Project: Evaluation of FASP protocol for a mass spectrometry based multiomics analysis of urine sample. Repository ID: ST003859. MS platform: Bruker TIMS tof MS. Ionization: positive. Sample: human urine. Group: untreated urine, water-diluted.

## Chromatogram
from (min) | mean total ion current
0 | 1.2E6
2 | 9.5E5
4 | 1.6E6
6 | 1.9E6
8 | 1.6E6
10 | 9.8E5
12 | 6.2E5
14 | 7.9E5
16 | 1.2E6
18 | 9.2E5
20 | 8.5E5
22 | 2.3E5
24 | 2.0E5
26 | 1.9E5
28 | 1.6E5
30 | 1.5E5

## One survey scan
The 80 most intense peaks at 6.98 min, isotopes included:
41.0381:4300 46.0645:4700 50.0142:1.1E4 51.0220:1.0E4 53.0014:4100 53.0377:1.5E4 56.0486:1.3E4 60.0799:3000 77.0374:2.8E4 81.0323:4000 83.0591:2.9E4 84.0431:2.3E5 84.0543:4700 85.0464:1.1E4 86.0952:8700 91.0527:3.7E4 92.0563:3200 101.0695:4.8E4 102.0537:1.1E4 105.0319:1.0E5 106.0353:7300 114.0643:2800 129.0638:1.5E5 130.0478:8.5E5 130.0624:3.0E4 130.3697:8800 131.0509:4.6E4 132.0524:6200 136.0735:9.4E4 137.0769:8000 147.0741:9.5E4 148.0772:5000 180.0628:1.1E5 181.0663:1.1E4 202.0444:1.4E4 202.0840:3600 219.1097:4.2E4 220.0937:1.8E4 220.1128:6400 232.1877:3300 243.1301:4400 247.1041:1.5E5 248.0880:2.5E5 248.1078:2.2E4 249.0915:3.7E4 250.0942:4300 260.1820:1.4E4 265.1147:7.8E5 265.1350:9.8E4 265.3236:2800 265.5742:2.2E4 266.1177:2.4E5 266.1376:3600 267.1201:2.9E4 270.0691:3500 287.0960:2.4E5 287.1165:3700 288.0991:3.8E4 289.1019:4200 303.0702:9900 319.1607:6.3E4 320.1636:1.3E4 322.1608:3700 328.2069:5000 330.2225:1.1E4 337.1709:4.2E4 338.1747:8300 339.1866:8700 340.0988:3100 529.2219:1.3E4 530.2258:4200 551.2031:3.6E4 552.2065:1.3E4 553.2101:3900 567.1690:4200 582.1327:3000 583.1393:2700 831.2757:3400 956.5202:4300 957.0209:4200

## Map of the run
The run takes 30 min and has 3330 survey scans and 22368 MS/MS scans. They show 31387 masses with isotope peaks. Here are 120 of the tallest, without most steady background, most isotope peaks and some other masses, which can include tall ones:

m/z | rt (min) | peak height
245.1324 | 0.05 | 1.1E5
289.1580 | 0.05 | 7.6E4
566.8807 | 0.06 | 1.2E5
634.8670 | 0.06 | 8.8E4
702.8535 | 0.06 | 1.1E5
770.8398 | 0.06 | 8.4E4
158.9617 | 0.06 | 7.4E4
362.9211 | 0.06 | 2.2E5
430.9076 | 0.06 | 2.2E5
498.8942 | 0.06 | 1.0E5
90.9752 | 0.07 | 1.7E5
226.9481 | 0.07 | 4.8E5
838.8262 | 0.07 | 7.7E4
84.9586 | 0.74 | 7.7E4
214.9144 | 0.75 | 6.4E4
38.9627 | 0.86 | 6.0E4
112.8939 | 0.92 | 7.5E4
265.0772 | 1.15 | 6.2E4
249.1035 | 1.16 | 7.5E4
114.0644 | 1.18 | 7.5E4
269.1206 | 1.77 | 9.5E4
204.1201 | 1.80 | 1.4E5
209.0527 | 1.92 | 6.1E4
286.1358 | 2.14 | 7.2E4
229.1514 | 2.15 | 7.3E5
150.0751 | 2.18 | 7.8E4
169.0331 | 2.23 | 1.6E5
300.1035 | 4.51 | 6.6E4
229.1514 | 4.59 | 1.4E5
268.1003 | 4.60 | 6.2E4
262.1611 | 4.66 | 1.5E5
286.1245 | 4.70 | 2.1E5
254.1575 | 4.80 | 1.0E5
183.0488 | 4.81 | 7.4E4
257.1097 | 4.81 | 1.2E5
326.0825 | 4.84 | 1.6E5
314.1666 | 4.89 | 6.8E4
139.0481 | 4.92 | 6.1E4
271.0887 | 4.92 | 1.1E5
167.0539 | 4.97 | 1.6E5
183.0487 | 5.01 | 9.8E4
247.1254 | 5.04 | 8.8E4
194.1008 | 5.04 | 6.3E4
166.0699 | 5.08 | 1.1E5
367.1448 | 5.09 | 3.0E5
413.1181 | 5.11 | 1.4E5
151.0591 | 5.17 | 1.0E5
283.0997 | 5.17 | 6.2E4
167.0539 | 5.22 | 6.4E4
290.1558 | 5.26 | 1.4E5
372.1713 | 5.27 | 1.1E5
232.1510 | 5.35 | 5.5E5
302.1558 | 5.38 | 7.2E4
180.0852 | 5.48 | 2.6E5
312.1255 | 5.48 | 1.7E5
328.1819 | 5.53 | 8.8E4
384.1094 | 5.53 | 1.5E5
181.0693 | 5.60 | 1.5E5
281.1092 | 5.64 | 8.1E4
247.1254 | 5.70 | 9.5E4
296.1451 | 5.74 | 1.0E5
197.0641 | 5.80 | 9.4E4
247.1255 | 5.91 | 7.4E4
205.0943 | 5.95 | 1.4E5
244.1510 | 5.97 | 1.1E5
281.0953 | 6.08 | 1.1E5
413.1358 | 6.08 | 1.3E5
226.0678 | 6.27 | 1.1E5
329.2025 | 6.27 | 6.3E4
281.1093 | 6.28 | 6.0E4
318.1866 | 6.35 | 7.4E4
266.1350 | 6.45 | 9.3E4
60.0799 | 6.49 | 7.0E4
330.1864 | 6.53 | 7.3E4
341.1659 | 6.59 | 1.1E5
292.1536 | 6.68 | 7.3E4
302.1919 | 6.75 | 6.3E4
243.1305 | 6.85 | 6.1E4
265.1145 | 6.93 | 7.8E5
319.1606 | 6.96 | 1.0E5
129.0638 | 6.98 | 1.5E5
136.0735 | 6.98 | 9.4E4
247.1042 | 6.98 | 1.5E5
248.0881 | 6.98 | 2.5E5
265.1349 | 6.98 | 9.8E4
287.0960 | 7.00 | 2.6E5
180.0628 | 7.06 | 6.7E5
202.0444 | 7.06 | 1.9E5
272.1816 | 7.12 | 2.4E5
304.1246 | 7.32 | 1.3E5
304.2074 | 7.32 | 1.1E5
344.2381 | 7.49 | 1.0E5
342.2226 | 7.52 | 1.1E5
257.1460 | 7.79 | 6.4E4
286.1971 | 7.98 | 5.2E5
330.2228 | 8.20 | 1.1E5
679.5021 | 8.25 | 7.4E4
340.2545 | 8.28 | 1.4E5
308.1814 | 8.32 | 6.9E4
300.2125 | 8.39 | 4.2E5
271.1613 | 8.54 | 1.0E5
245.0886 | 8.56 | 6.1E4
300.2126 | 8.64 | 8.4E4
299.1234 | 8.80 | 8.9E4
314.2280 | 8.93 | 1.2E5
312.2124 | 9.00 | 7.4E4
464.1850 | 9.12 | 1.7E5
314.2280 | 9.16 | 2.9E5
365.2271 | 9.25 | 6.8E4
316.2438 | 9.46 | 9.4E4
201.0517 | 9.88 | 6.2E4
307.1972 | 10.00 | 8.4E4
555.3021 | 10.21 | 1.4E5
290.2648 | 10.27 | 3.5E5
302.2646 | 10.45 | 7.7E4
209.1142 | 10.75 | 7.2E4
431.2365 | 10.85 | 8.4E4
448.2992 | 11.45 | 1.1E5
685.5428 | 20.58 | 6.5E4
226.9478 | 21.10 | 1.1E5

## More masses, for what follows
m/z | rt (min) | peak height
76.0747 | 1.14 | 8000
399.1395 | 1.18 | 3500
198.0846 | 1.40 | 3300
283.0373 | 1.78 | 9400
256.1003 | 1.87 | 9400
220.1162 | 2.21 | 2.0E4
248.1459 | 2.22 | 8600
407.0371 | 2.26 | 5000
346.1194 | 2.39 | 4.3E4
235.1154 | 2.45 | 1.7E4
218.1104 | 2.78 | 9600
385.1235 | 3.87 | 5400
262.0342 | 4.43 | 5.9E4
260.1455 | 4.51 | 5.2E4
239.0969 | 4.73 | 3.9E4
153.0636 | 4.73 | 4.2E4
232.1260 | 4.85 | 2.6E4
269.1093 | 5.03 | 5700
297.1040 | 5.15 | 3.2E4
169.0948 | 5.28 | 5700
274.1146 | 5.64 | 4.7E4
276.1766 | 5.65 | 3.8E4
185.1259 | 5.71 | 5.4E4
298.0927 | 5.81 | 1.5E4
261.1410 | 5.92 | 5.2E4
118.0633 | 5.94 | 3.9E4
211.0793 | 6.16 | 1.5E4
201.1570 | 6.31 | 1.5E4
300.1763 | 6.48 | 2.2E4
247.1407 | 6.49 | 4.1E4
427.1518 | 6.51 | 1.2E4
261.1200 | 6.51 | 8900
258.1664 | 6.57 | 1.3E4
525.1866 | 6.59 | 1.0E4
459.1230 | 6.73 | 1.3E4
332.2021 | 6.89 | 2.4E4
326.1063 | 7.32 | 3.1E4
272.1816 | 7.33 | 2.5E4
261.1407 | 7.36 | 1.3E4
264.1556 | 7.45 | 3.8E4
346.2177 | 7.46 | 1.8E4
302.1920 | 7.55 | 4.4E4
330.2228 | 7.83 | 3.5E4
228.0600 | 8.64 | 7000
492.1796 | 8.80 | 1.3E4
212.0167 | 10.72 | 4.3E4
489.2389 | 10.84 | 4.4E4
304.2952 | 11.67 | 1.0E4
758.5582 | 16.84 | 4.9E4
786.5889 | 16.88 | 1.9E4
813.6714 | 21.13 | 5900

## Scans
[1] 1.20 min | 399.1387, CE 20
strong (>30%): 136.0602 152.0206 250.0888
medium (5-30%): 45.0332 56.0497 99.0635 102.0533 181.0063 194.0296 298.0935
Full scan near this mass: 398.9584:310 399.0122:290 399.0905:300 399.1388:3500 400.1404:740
Tentatively S-adenosyl-L-methionine, C[S+](CCC(N)C(=O)O)CC1OC(n2cnc3c(N)ncnc32)C(O)C1O (C15H23N6O5S, [M]+). A better scan would help confirm this. (p = 0.57).
Possible structures for C15H23N6O5S [M]+ (probability): S-adenosyl-L-methionine, C[S+](CCC(N)C(=O)O)CC1OC(n2cnc3c(N)ncnc32)C(O)C1O: 0.57; not listed: 0.43

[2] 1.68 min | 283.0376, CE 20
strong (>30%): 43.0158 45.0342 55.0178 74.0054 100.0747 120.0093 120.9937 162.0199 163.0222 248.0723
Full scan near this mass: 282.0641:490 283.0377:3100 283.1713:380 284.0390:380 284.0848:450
Assigned ions: 163.0222 C6H11OS2+, 162.0199 C5H8NO3S+, 120.9937 C3H5O3S+, 100.0747 C5H10NO+, 74.0054 C2H4NS+, 45.0342 C2H5O+. Tentatively n-monoacetylcystine, CC(=O)NC(CSSCC(N)C(=O)O)C(=O)O (C8H14N2O5S2, [M+H]+). (p = 0.68).
Possible structures for C8H14N2O5S2 [M+H]+ (probability): n-monoacetylcystine, CC(=O)NC(CSSCC(N)C(=O)O)C(=O)O: 0.68; not listed: 0.32

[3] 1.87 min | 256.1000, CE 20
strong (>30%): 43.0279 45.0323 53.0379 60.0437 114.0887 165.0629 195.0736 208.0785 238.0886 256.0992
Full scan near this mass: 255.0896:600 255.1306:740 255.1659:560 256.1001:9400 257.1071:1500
[M+H]+ of C9H13N5O4; a weak lead is 7,8-Dihydroneopterin, N=c1nc(O)c2c([nH]1)NCC(C(O)C(O)CO)=N2 or something close to it. A better scan would help confirm this. (p = 0.67).
Possible structures for C9H13N5O4 [M+H]+ (probability): 7,8-Dihydroneopterin, N=c1nc(O)c2c([nH]1)NCC(C(O)C(O)CO)=N2: 0.39; Nc1nc2c(c(=O)[nH]1)NCC(C(O)C(O)CO)=N2: 0.17; 2-amino-8-(2,3,4-trihydroxybutyl)-1,7-dihydropurin-6-one, Nc1nc2nc(CC(O)C(O)CO)[nH]c2c(=O)[nH]1: 0.06; Nc1nc2c(c(=O)[nH]1)NC1C(N2)OCC(O)C1O: 0.03; not listed: 0.35

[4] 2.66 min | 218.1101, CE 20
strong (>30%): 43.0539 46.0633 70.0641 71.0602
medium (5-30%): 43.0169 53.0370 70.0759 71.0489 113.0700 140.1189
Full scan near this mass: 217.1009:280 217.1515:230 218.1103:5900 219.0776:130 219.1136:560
Tentatively Acetylcitrulline, CC(=O)NC(CCCNC(N)=O)C(=O)O (C8H15N3O4, [M+H]+). A better scan would help confirm this. (p = 0.67).
Possible structures for C8H15N3O4 [M+H]+ (probability): Acetylcitrulline, CC(=O)NC(CCCNC(N)=O)C(=O)O: 0.67; not listed: 0.33

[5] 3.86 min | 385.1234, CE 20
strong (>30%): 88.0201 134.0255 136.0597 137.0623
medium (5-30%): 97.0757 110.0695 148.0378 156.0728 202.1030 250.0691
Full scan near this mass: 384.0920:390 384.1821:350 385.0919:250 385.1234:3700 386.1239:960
Peaks explained: 134.0255 C4H8NO2S+, 110.0695 C5H8N3+, 97.0757 C5H9N2+, 88.0201 C3H6NS+. C14H20N6O5S, seen as [M+H]+; assigned to S-adenosylhomocysteine, Nc1ncnc2c1ncn2C1OC(CSCCC(N)C(=O)O)C(O)C1O. (p = 0.91). Likely class: 5'-deoxyribonucleosides.
Possible structures for C14H20N6O5S [M+H]+ (probability): S-adenosylhomocysteine, Nc1ncnc2c1ncn2C1OC(CSCCC(N)C(=O)O)C(O)C1O: 0.91; not listed: 0.09

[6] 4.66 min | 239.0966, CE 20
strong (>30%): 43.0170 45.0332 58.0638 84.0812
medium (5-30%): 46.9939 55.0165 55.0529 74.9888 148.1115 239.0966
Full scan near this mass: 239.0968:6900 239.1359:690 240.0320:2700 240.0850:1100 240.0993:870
[M+Na]+ of C9H16N2O4, probably 2,5-Bis(acetylamino)pentanoic acid, CC(=O)NCCCC(NC(C)=O)C(=O)O. (p = 0.81) Likely class: Carboxylic acids and derivatives. Another ion of the same compound would help confirm this.

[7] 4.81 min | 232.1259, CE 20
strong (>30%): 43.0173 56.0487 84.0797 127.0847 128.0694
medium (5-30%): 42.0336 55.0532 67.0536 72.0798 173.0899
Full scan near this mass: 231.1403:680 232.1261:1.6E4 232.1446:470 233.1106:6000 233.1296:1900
Fragments: 128.0694 C6H10NO2+, 56.0487 C3H6N+. [M+H]+ of C9H17N3O4; a weak lead is N-acetylhomocitrulline, CC(=O)NC(CCCCNC(N)=O)C(=O)O or something close to it. (p = 0.51). Likely class: Carboxylic acids and derivatives.
Possible structures for C9H17N3O4 [M+H]+ (probability): N-acetylhomocitrulline, CC(=O)NC(CCCCNC(N)=O)C(=O)O: 0.41; CC(=O)NC(=O)NCCCCC(N)C(=O)O (in silico): 0.04; not listed: 0.55

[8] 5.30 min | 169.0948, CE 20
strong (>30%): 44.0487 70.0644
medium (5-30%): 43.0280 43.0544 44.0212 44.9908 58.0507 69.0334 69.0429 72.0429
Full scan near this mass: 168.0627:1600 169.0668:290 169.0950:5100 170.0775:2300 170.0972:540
Peaks explained: 70.0644 C4H8N+, 44.0487 C2H6N+. Tentatively Cyclo(-Ala-Pro), CC1N=C(O)C2CCCN2C1=O (C8H12N2O2, [M+H]+). (p = 0.63).
Possible structures for C8H12N2O2 [M+H]+ (probability): Cyclo(-Ala-Pro), CC1N=C(O)C2CCCN2C1=O: 0.63; not listed: 0.37

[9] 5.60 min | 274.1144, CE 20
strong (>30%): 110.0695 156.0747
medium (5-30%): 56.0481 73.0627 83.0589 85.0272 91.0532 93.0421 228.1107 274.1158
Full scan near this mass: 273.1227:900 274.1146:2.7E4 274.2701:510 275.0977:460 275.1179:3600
Fragment formulas: 156.0747 C6H10N3O2+, 110.0695 C5H8N3+. [M+H]+ of C14H15N3O3; a weak lead is O=C(Cc1ccccc1)NC(Cc1cnc[nH]1)C(=O)O or something close to it. (p = 0.60).
Possible structures for C14H15N3O3 [M+H]+ (probability): O=C(Cc1ccccc1)NC(Cc1cnc[nH]1)C(=O)O: 0.50; not listed: 0.50

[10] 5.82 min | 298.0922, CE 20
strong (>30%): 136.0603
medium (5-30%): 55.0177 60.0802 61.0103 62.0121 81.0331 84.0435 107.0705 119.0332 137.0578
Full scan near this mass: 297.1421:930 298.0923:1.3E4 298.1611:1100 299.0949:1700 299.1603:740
[M+H]+ of C11H15N5O3S, probably 5'-methylthioadenosine, CSCC1OC(n2cnc3c(N)ncnc32)C(O)C1O. A better scan would help confirm this. (p = 0.70).
Possible structures for C11H15N5O3S [M+H]+ (probability): 5'-methylthioadenosine, CSCC1OC(n2cnc3c(N)ncnc32)C(O)C1O: 0.70; not listed: 0.30

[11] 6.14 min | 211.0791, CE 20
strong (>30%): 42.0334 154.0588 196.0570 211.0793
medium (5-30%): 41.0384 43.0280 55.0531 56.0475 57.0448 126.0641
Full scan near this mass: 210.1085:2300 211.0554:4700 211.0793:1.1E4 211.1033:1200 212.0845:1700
Tentatively 1,3,7-trimethyluric acid, Cn1c(=O)c2c(nc(O)n2C)n(C)c1=O (C8H10N4O3, [M+H]+). (p = 0.61).
Possible structures for C8H10N4O3 [M+H]+ (probability): 1,3,7-trimethyluric acid, Cn1c(=O)c2c(nc(O)n2C)n(C)c1=O: 0.61; 1,3,9-trimethyluric acid, Cn1c(=O)c2[nH]c(=O)n(C)c2n(C)c1=O: 0.04; 1,7,9-trimethyl-3H-purine-2,6,8-trione, Cn1c(=O)[nH]c2c(c1=O)n(C)c(=O)n2C: 0.03; not listed: 0.32

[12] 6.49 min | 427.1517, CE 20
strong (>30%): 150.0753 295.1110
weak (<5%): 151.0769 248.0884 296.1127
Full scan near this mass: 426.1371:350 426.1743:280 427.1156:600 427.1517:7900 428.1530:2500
Tentatively CC(O)C(NC(=O)N(C)c1ncnc2c1ncn2C1OC(CO)C(O)C1O)C(=O)O (C16H22N6O8, [M+H]+). (p = 0.59).
Possible structures for C16H22N6O8 [M+H]+ (probability): CC(O)C(NC(=O)N(C)c1ncnc2c1ncn2C1OC(CO)C(O)C1O)C(=O)O: 0.59; not listed: 0.41

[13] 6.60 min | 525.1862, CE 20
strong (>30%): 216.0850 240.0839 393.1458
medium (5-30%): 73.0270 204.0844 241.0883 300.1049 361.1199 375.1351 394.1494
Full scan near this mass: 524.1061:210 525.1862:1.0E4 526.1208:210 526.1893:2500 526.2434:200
Fragment formulas: 204.0844 C8H14NO5+, 73.0270 C3H5O2+. Tentatively COC(=O)NC(C(=O)OC)C(O)Cc1c(C)nc2n(C)c3c(ncn3C3OC(CO)C(O)C3O)c(=O)n12 (C21H28N6O10, [M+H]+). (p = 0.55).
Possible structures for C21H28N6O10 [M+H]+ (probability): COC(=O)NC(C(=O)OC)C(O)Cc1c(C)nc2n(C)c3c(ncn3C3OC(CO)C(O)C3O)c(=O)n12: 0.55; not listed: 0.45

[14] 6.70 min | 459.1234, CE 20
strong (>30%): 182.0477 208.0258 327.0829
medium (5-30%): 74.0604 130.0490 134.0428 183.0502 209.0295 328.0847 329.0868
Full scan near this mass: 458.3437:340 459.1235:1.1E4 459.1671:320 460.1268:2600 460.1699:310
Assigned product ions: 130.0490 C5H8NO3+, 74.0604 C3H8NO+. [M+H]+ of C16H22N6O8S, probably CSc1nc(NC(=O)NC(C(=O)O)C(C)O)c2ncn(C3OC(CO)C(O)C3O)c2n1. (p = 0.71).
Possible structures for C16H22N6O8S [M+H]+ (probability): CSc1nc(NC(=O)NC(C(=O)O)C(C)O)c2ncn(C3OC(CO)C(O)C3O)c2n1: 0.71; not listed: 0.29

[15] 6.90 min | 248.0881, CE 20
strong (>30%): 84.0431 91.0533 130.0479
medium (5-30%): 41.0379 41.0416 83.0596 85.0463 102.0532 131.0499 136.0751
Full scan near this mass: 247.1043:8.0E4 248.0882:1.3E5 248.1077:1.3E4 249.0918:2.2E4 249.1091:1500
Fragments: 130.0479 C5H8NO3+, 91.0533 C7H7+, 84.0431 C4H6NO+. [M+H-H2O]+ of C13H15NO5; a weak lead is N-Phenylacetylglutamic acid, O=C(O)CCC(NC(=O)Cc1ccccc1)C(=O)O or something close to it. (p = 0.61).
Possible structures for C13H15NO5 [M+H-H2O]+ (probability): N-Phenylacetylglutamic acid, O=C(O)CCC(NC(=O)Cc1ccccc1)C(=O)O: 0.44; not listed: 0.56

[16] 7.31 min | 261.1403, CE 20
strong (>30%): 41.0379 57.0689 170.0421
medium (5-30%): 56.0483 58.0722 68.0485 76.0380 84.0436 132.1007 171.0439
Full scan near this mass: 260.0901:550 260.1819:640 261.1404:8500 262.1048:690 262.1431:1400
Tentatively 5-amino-2-[(2-butoxyacetyl)amino]-5-oxopentanoic acid, CCCCOCC(=O)NC(CCC(N)=O)C(=O)O (C11H20N2O5, [M+H]+). (p = 0.60).
Possible structures for C11H20N2O5 [M+H]+ (probability): 5-amino-2-[(2-butoxyacetyl)amino]-5-oxopentanoic acid, CCCCOCC(=O)NC(CCC(N)=O)C(=O)O: 0.60; not listed: 0.40

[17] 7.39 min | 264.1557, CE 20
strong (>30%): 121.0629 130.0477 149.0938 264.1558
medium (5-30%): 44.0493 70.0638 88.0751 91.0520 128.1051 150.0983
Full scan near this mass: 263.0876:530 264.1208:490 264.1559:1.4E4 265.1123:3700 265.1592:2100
Peaks explained: 149.0938 C10H13O+, 121.0629 C8H9O+. [M+H]+ of C15H21NO3; a weak lead is 1-(4-methoxyphenyl)-2-methyl-2-morpholin-4-ylpropan-1-one, COc1ccc(C(=O)C(C)(C)N2CCOCC2)cc1 or something close to it. (p = 0.50).
Possible structures for C15H21NO3 [M+H]+ (probability): 1-(4-methoxyphenyl)-2-methyl-2-morpholin-4-ylpropan-1-one, COc1ccc(C(=O)C(C)(C)N2CCOCC2)cc1: 0.40; 1-(3-methoxyphenyl)-2-methyl-2-morpholin-4-ylpropan-1-one, COc1cccc(C(=O)C(C)(C)N2CCOCC2)c1: 0.03; not listed: 0.57

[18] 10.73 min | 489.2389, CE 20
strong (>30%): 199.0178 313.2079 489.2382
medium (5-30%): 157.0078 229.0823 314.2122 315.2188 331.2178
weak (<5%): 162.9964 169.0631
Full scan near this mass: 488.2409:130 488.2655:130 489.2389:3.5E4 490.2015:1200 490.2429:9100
Likely Androsterone glucuronide, CC12CCC3C(CCC4CC(OC5OC(C(=O)O)C(O)C(O)C5O)CCC43C)C1CCC2=O or a close isomer (C25H38O8, [M+Na]+). (p = 0.86) Likely class: Steroids and steroid derivatives.

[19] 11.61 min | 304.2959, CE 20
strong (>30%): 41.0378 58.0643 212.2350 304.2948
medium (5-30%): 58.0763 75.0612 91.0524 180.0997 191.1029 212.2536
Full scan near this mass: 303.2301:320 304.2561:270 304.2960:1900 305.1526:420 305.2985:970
Assigned product ions: 212.2350 C14H30N+, 91.0524 C7H7+, 58.0643 C3H8N+, 41.0378 C3H5+. Likely Benzododecinium, CCCCCCCCCCCC[N+](C)(C)Cc1ccccc1 or a close isomer (C21H38N, [M]+). (p = 0.82)

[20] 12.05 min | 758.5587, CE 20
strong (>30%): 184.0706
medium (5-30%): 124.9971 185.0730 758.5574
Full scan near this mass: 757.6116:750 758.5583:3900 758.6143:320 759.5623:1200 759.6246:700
Lipid PC 34:2 (C42H80NO8P, [M+H]+); chains and positions are not fixed. (p = 0.98)

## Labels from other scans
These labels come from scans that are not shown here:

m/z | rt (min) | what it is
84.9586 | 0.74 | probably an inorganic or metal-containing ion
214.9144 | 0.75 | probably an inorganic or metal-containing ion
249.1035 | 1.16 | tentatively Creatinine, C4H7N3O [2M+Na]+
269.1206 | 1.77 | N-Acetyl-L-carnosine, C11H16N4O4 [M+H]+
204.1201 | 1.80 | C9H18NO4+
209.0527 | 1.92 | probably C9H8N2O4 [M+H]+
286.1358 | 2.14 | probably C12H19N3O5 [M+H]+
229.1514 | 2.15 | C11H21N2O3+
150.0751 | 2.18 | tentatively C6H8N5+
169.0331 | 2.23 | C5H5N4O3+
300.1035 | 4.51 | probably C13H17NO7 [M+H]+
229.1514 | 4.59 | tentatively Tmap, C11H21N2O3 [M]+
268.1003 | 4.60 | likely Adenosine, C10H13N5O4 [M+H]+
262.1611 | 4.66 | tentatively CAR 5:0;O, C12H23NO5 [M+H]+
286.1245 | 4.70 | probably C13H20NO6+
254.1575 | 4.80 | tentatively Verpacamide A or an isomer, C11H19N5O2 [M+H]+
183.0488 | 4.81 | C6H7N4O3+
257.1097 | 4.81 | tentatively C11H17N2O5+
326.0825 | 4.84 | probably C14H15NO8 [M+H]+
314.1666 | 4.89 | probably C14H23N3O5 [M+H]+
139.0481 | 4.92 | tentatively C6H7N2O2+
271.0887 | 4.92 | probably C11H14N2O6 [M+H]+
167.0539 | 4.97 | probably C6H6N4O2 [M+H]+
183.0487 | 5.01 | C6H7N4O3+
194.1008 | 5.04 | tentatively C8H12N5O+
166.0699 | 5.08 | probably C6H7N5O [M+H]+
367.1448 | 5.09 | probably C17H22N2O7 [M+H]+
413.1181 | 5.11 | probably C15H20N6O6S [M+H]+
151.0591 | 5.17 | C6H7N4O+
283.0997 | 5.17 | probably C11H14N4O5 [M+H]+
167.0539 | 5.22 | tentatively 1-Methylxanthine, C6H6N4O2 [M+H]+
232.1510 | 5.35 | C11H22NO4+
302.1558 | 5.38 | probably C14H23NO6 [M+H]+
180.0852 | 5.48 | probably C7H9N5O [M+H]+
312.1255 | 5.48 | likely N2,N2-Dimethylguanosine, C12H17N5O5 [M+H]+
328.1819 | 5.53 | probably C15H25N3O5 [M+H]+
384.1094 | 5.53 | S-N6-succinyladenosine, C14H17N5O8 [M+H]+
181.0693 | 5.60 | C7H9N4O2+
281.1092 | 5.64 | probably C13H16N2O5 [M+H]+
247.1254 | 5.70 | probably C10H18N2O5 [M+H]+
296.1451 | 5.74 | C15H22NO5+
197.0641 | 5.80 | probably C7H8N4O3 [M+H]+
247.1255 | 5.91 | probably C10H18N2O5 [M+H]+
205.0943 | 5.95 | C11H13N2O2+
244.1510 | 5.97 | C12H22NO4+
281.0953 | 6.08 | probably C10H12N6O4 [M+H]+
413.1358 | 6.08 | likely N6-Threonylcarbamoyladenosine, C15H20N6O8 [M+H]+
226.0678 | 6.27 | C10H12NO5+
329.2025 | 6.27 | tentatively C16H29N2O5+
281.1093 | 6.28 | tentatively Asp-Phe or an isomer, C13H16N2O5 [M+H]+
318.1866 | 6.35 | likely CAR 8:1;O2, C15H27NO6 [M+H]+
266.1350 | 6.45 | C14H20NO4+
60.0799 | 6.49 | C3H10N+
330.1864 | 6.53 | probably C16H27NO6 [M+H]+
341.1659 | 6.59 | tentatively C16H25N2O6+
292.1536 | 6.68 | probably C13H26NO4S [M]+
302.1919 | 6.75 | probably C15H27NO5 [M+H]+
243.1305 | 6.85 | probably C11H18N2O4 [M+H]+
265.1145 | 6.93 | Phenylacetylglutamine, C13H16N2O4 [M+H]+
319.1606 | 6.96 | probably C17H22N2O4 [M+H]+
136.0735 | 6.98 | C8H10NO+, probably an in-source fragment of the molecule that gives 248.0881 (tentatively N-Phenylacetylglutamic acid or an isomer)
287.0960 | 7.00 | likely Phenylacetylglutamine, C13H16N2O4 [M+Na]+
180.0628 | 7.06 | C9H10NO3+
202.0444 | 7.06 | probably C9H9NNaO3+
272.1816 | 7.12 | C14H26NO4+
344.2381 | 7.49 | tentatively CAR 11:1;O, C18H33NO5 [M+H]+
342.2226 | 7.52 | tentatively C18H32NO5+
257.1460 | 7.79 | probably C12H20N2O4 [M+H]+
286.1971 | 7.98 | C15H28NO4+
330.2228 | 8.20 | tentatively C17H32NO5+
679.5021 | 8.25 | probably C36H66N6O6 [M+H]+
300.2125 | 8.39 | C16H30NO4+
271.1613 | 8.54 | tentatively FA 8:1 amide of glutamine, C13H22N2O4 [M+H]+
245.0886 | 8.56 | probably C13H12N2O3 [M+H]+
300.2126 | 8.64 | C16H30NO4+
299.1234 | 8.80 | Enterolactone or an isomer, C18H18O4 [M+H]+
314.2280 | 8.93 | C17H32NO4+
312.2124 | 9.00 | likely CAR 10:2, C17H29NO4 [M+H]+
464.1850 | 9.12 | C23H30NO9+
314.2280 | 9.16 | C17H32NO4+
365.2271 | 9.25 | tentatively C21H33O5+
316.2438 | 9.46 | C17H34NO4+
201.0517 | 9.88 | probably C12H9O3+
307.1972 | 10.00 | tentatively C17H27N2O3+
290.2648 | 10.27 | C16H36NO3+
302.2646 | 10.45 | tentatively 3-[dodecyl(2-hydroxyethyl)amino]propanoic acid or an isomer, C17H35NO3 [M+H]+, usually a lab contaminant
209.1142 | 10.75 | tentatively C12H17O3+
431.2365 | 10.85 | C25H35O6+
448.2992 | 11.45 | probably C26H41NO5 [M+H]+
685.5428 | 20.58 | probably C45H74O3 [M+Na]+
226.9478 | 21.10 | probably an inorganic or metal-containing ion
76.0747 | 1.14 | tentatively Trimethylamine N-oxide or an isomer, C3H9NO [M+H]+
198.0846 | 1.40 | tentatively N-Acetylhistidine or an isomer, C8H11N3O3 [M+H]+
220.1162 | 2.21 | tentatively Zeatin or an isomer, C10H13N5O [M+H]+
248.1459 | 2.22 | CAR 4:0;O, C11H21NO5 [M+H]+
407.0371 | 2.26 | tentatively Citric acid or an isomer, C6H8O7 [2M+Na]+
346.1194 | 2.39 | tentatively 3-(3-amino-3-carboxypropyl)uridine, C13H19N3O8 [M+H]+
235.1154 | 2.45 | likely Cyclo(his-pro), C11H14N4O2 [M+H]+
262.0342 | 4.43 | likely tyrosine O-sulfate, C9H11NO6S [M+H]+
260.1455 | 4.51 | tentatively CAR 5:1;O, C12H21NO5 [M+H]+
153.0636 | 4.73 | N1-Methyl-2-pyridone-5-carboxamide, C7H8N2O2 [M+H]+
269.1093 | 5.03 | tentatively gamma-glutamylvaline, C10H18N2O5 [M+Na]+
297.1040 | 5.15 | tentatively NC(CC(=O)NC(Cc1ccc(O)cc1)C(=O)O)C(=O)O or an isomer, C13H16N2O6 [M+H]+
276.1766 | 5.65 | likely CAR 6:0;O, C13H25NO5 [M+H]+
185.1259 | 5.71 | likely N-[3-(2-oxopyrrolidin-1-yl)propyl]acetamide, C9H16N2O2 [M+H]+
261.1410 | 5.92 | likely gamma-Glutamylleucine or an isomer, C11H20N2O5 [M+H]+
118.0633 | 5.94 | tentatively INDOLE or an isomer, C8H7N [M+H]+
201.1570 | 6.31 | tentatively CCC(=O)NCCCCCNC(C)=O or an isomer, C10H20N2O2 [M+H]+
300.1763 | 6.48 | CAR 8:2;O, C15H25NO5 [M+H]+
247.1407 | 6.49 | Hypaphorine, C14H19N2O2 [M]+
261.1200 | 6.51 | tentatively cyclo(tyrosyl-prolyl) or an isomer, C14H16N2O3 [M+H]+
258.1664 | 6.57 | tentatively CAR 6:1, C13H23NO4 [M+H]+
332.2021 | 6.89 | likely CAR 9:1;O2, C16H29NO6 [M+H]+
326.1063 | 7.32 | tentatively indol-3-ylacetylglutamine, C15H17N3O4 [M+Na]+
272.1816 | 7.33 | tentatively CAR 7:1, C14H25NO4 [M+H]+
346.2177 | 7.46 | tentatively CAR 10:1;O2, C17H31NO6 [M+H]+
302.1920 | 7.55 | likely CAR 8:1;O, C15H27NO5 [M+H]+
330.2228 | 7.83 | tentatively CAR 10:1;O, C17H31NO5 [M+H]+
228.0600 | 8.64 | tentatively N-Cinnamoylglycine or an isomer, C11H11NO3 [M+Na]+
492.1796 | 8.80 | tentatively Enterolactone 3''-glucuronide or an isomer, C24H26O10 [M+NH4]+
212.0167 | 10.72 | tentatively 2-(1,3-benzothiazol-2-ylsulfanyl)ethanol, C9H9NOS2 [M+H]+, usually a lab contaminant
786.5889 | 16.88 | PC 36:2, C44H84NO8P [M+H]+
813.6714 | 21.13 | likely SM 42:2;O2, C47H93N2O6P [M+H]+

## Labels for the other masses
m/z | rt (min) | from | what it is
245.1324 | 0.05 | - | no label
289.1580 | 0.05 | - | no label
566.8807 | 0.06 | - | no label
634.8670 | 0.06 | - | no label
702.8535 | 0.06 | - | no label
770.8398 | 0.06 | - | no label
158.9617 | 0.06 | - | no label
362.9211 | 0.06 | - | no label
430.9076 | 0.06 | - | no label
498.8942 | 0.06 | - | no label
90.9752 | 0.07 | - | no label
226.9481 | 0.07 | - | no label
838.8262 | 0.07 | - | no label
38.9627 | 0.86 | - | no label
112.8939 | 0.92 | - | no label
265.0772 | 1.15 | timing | probably [2M+K]+ of the molecule that gives 249.1035 (tentatively Creatinine)
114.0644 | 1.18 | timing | probably [M+H]+ of the molecule that gives 249.1035 (tentatively Creatinine)
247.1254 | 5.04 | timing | probably [M+H]+ of the molecule that gives 269.1093 (tentatively gamma-glutamylvaline)
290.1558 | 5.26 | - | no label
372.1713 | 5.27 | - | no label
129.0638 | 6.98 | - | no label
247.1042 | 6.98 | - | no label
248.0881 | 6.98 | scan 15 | tentatively N-Phenylacetylglutamic acid or an isomer, C13H15NO5 [M+H-H2O]+
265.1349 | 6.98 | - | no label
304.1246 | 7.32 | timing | probably [M+H]+ of the molecule that gives 326.1063 (tentatively indol-3-ylacetylglutamine)
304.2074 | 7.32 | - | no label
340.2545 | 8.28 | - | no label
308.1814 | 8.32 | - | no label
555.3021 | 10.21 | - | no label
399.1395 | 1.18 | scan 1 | tentatively S-adenosyl-L-methionine, C15H23N6O5S [M]+
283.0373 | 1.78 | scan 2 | tentatively n-monoacetylcystine, C8H14N2O5S2 [M+H]+
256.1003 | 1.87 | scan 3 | tentatively 7,8-Dihydroneopterin or an isomer, C9H13N5O4 [M+H]+
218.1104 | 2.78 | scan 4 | tentatively Acetylcitrulline, C8H15N3O4 [M+H]+
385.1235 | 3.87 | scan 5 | S-adenosylhomocysteine, C14H20N6O5S [M+H]+
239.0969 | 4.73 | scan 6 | likely 2,5-Bis(acetylamino)pentanoic acid, C9H16N2O4 [M+Na]+
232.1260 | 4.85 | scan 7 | tentatively N-acetylhomocitrulline or an isomer, C9H17N3O4 [M+H]+
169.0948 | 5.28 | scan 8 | tentatively Cyclo(-Ala-Pro), C8H12N2O2 [M+H]+
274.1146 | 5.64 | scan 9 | tentatively O=C(Cc1ccccc1)NC(Cc1cnc[nH]1)C(=O)O or an isomer, C14H15N3O3 [M+H]+
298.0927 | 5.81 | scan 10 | likely 5'-methylthioadenosine, C11H15N5O3S [M+H]+
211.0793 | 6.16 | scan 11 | tentatively 1,3,7-trimethyluric acid, C8H10N4O3 [M+H]+
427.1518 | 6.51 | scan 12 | tentatively CC(O)C(NC(=O)N(C)c1ncnc2c1ncn2C1OC(CO)C(O)C1O)C(=O)O, C16H22N6O8 [M+H]+
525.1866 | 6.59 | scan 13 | tentatively COC(=O)NC(C(=O)OC)C(O)Cc1c(C)nc2n(C)c3c(ncn3C3OC(CO)C(O)C3O)c(=O)n12, C21H28N6O10 [M+H]+
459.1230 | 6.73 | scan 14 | likely CSc1nc(NC(=O)NC(C(=O)O)C(C)O)c2ncn(C3OC(CO)C(O)C3O)c2n1, C16H22N6O8S [M+H]+
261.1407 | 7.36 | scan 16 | tentatively 5-amino-2-[(2-butoxyacetyl)amino]-5-oxopentanoic acid, C11H20N2O5 [M+H]+
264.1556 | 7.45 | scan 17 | tentatively 1-(4-methoxyphenyl)-2-methyl-2-morpholin-4-ylpropan-1-one or an isomer, C15H21NO3 [M+H]+, usually a lab contaminant
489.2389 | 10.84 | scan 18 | likely Androsterone glucuronide or an isomer, C25H38O8 [M+Na]+
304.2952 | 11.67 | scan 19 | likely Benzododecinium or an isomer, C21H38N [M]+, usually a lab contaminant
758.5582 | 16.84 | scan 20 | PC 34:2, C42H80NO8P [M+H]+

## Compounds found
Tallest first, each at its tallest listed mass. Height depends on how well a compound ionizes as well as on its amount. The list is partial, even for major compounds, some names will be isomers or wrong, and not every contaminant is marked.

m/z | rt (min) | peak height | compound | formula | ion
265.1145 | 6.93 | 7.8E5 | Phenylacetylglutamine | C13H16N2O4 | [M+H]+
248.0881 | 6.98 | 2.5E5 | tentatively N-Phenylacetylglutamic acid or an isomer | C13H15NO5 | [M+H-H2O]+
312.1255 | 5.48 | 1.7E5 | likely N2,N2-Dimethylguanosine | C12H17N5O5 | [M+H]+
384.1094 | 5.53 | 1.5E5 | S-N6-succinyladenosine | C14H17N5O8 | [M+H]+
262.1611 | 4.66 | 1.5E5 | tentatively CAR 5:0;O | C12H23NO5 | [M+H]+
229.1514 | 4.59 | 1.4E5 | tentatively Tmap | C11H21N2O3 | [M]+
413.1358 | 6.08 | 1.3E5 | likely N6-Threonylcarbamoyladenosine | C15H20N6O8 | [M+H]+
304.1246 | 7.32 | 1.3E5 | tentatively indol-3-ylacetylglutamine | C15H17N3O4 | probably [M+H]+
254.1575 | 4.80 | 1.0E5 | tentatively Verpacamide A or an isomer | C11H19N5O2 | [M+H]+
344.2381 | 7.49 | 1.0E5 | tentatively CAR 11:1;O | C18H33NO5 | [M+H]+
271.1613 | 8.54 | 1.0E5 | tentatively FA 8:1 amide of glutamine | C13H22N2O4 | [M+H]+
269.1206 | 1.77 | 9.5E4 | N-Acetyl-L-carnosine | C11H16N4O4 | [M+H]+
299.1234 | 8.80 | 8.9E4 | Enterolactone or an isomer | C18H18O4 | [M+H]+
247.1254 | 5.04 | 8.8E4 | tentatively gamma-glutamylvaline | C10H18N2O5 | probably [M+H]+
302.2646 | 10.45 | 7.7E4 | tentatively 3-[dodecyl(2-hydroxyethyl)amino]propanoic acid or an isomer, usually a lab contaminant | C17H35NO3 | [M+H]+
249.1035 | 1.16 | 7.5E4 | tentatively Creatinine | C4H7N3O | [2M+Na]+
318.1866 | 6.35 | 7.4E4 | likely CAR 8:1;O2 | C15H27NO6 | [M+H]+
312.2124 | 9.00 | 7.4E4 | likely CAR 10:2 | C17H29NO4 | [M+H]+
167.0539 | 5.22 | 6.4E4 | tentatively 1-Methylxanthine | C6H6N4O2 | [M+H]+
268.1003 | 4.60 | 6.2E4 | likely Adenosine | C10H13N5O4 | [M+H]+
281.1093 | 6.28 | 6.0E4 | tentatively Asp-Phe or an isomer | C13H16N2O5 | [M+H]+
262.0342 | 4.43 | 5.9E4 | likely tyrosine O-sulfate | C9H11NO6S | [M+H]+
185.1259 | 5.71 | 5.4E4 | likely N-[3-(2-oxopyrrolidin-1-yl)propyl]acetamide | C9H16N2O2 | [M+H]+
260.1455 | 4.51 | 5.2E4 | tentatively CAR 5:1;O | C12H21NO5 | [M+H]+
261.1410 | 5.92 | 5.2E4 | likely gamma-Glutamylleucine or an isomer | C11H20N2O5 | [M+H]+
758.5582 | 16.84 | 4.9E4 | PC 34:2 | C42H80NO8P | [M+H]+
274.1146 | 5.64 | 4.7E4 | tentatively O=C(Cc1ccccc1)NC(Cc1cnc[nH]1)C(=O)O or an isomer | C14H15N3O3 | [M+H]+
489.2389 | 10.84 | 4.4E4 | likely Androsterone glucuronide or an isomer | C25H38O8 | [M+Na]+
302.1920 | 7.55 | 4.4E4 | likely CAR 8:1;O | C15H27NO5 | [M+H]+
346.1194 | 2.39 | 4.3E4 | tentatively 3-(3-amino-3-carboxypropyl)uridine | C13H19N3O8 | [M+H]+
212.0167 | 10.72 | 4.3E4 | tentatively 2-(1,3-benzothiazol-2-ylsulfanyl)ethanol, usually a lab contaminant | C9H9NOS2 | [M+H]+
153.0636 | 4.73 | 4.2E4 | N1-Methyl-2-pyridone-5-carboxamide | C7H8N2O2 | [M+H]+
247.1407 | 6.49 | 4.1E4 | Hypaphorine | C14H19N2O2 | [M]+
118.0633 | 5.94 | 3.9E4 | tentatively INDOLE or an isomer | C8H7N | [M+H]+
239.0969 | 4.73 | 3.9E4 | likely 2,5-Bis(acetylamino)pentanoic acid | C9H16N2O4 | [M+Na]+
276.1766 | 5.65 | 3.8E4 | likely CAR 6:0;O | C13H25NO5 | [M+H]+
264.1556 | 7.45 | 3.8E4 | tentatively 1-(4-methoxyphenyl)-2-methyl-2-morpholin-4-ylpropan-1-one or an isomer, usually a lab contaminant | C15H21NO3 | [M+H]+
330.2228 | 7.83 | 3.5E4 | tentatively CAR 10:1;O | C17H31NO5 | [M+H]+
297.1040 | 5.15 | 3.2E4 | tentatively NC(CC(=O)NC(Cc1ccc(O)cc1)C(=O)O)C(=O)O or an isomer | C13H16N2O6 | [M+H]+
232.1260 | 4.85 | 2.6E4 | tentatively N-acetylhomocitrulline or an isomer | C9H17N3O4 | [M+H]+
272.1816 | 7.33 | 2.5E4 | tentatively CAR 7:1 | C14H25NO4 | [M+H]+
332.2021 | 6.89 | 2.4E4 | likely CAR 9:1;O2 | C16H29NO6 | [M+H]+
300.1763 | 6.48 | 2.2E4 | CAR 8:2;O | C15H25NO5 | [M+H]+
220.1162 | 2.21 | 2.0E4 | tentatively Zeatin or an isomer | C10H13N5O | [M+H]+
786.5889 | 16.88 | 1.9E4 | PC 36:2 | C44H84NO8P | [M+H]+
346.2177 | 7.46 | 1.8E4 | tentatively CAR 10:1;O2 | C17H31NO6 | [M+H]+
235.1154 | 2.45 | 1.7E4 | likely Cyclo(his-pro) | C11H14N4O2 | [M+H]+
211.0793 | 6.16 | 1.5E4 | tentatively 1,3,7-trimethyluric acid | C8H10N4O3 | [M+H]+
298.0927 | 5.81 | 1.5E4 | likely 5'-methylthioadenosine | C11H15N5O3S | [M+H]+
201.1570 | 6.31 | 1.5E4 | tentatively CCC(=O)NCCCCCNC(C)=O or an isomer | C10H20N2O2 | [M+H]+
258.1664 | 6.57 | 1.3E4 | tentatively CAR 6:1 | C13H23NO4 | [M+H]+
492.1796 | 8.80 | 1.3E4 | tentatively Enterolactone 3''-glucuronide or an isomer | C24H26O10 | [M+NH4]+
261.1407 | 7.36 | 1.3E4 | tentatively 5-amino-2-[(2-butoxyacetyl)amino]-5-oxopentanoic acid | C11H20N2O5 | [M+H]+
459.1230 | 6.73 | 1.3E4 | likely CSc1nc(NC(=O)NC(C(=O)O)C(C)O)c2ncn(C3OC(CO)C(O)C3O)c2n1 | C16H22N6O8S | [M+H]+
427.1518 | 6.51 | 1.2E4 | tentatively CC(O)C(NC(=O)N(C)c1ncnc2c1ncn2C1OC(CO)C(O)C1O)C(=O)O | C16H22N6O8 | [M+H]+
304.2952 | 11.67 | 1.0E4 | likely Benzododecinium or an isomer, usually a lab contaminant | C21H38N | [M]+
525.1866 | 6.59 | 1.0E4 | tentatively COC(=O)NC(C(=O)OC)C(O)Cc1c(C)nc2n(C)c3c(ncn3C3OC(CO)C(O)C3O)c(=O)n12 | C21H28N6O10 | [M+H]+
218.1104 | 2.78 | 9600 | tentatively Acetylcitrulline | C8H15N3O4 | [M+H]+
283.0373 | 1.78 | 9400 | tentatively n-monoacetylcystine | C8H14N2O5S2 | [M+H]+
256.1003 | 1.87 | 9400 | tentatively 7,8-Dihydroneopterin or an isomer | C9H13N5O4 | [M+H]+
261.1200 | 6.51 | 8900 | tentatively cyclo(tyrosyl-prolyl) or an isomer | C14H16N2O3 | [M+H]+
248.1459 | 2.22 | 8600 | CAR 4:0;O | C11H21NO5 | [M+H]+
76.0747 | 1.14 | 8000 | tentatively Trimethylamine N-oxide or an isomer | C3H9NO | [M+H]+
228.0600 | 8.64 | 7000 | tentatively N-Cinnamoylglycine or an isomer | C11H11NO3 | [M+Na]+
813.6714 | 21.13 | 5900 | likely SM 42:2;O2 | C47H93N2O6P | [M+H]+
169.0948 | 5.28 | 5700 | tentatively Cyclo(-Ala-Pro) | C8H12N2O2 | [M+H]+
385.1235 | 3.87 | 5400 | S-adenosylhomocysteine | C14H20N6O5S | [M+H]+
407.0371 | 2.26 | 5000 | tentatively Citric acid or an isomer | C6H8O7 | [2M+Na]+
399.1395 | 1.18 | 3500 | tentatively S-adenosyl-L-methionine | C15H23N6O5S | [M]+
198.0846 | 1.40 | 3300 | tentatively N-Acetylhistidine or an isomer | C8H11N3O3 | [M+H]+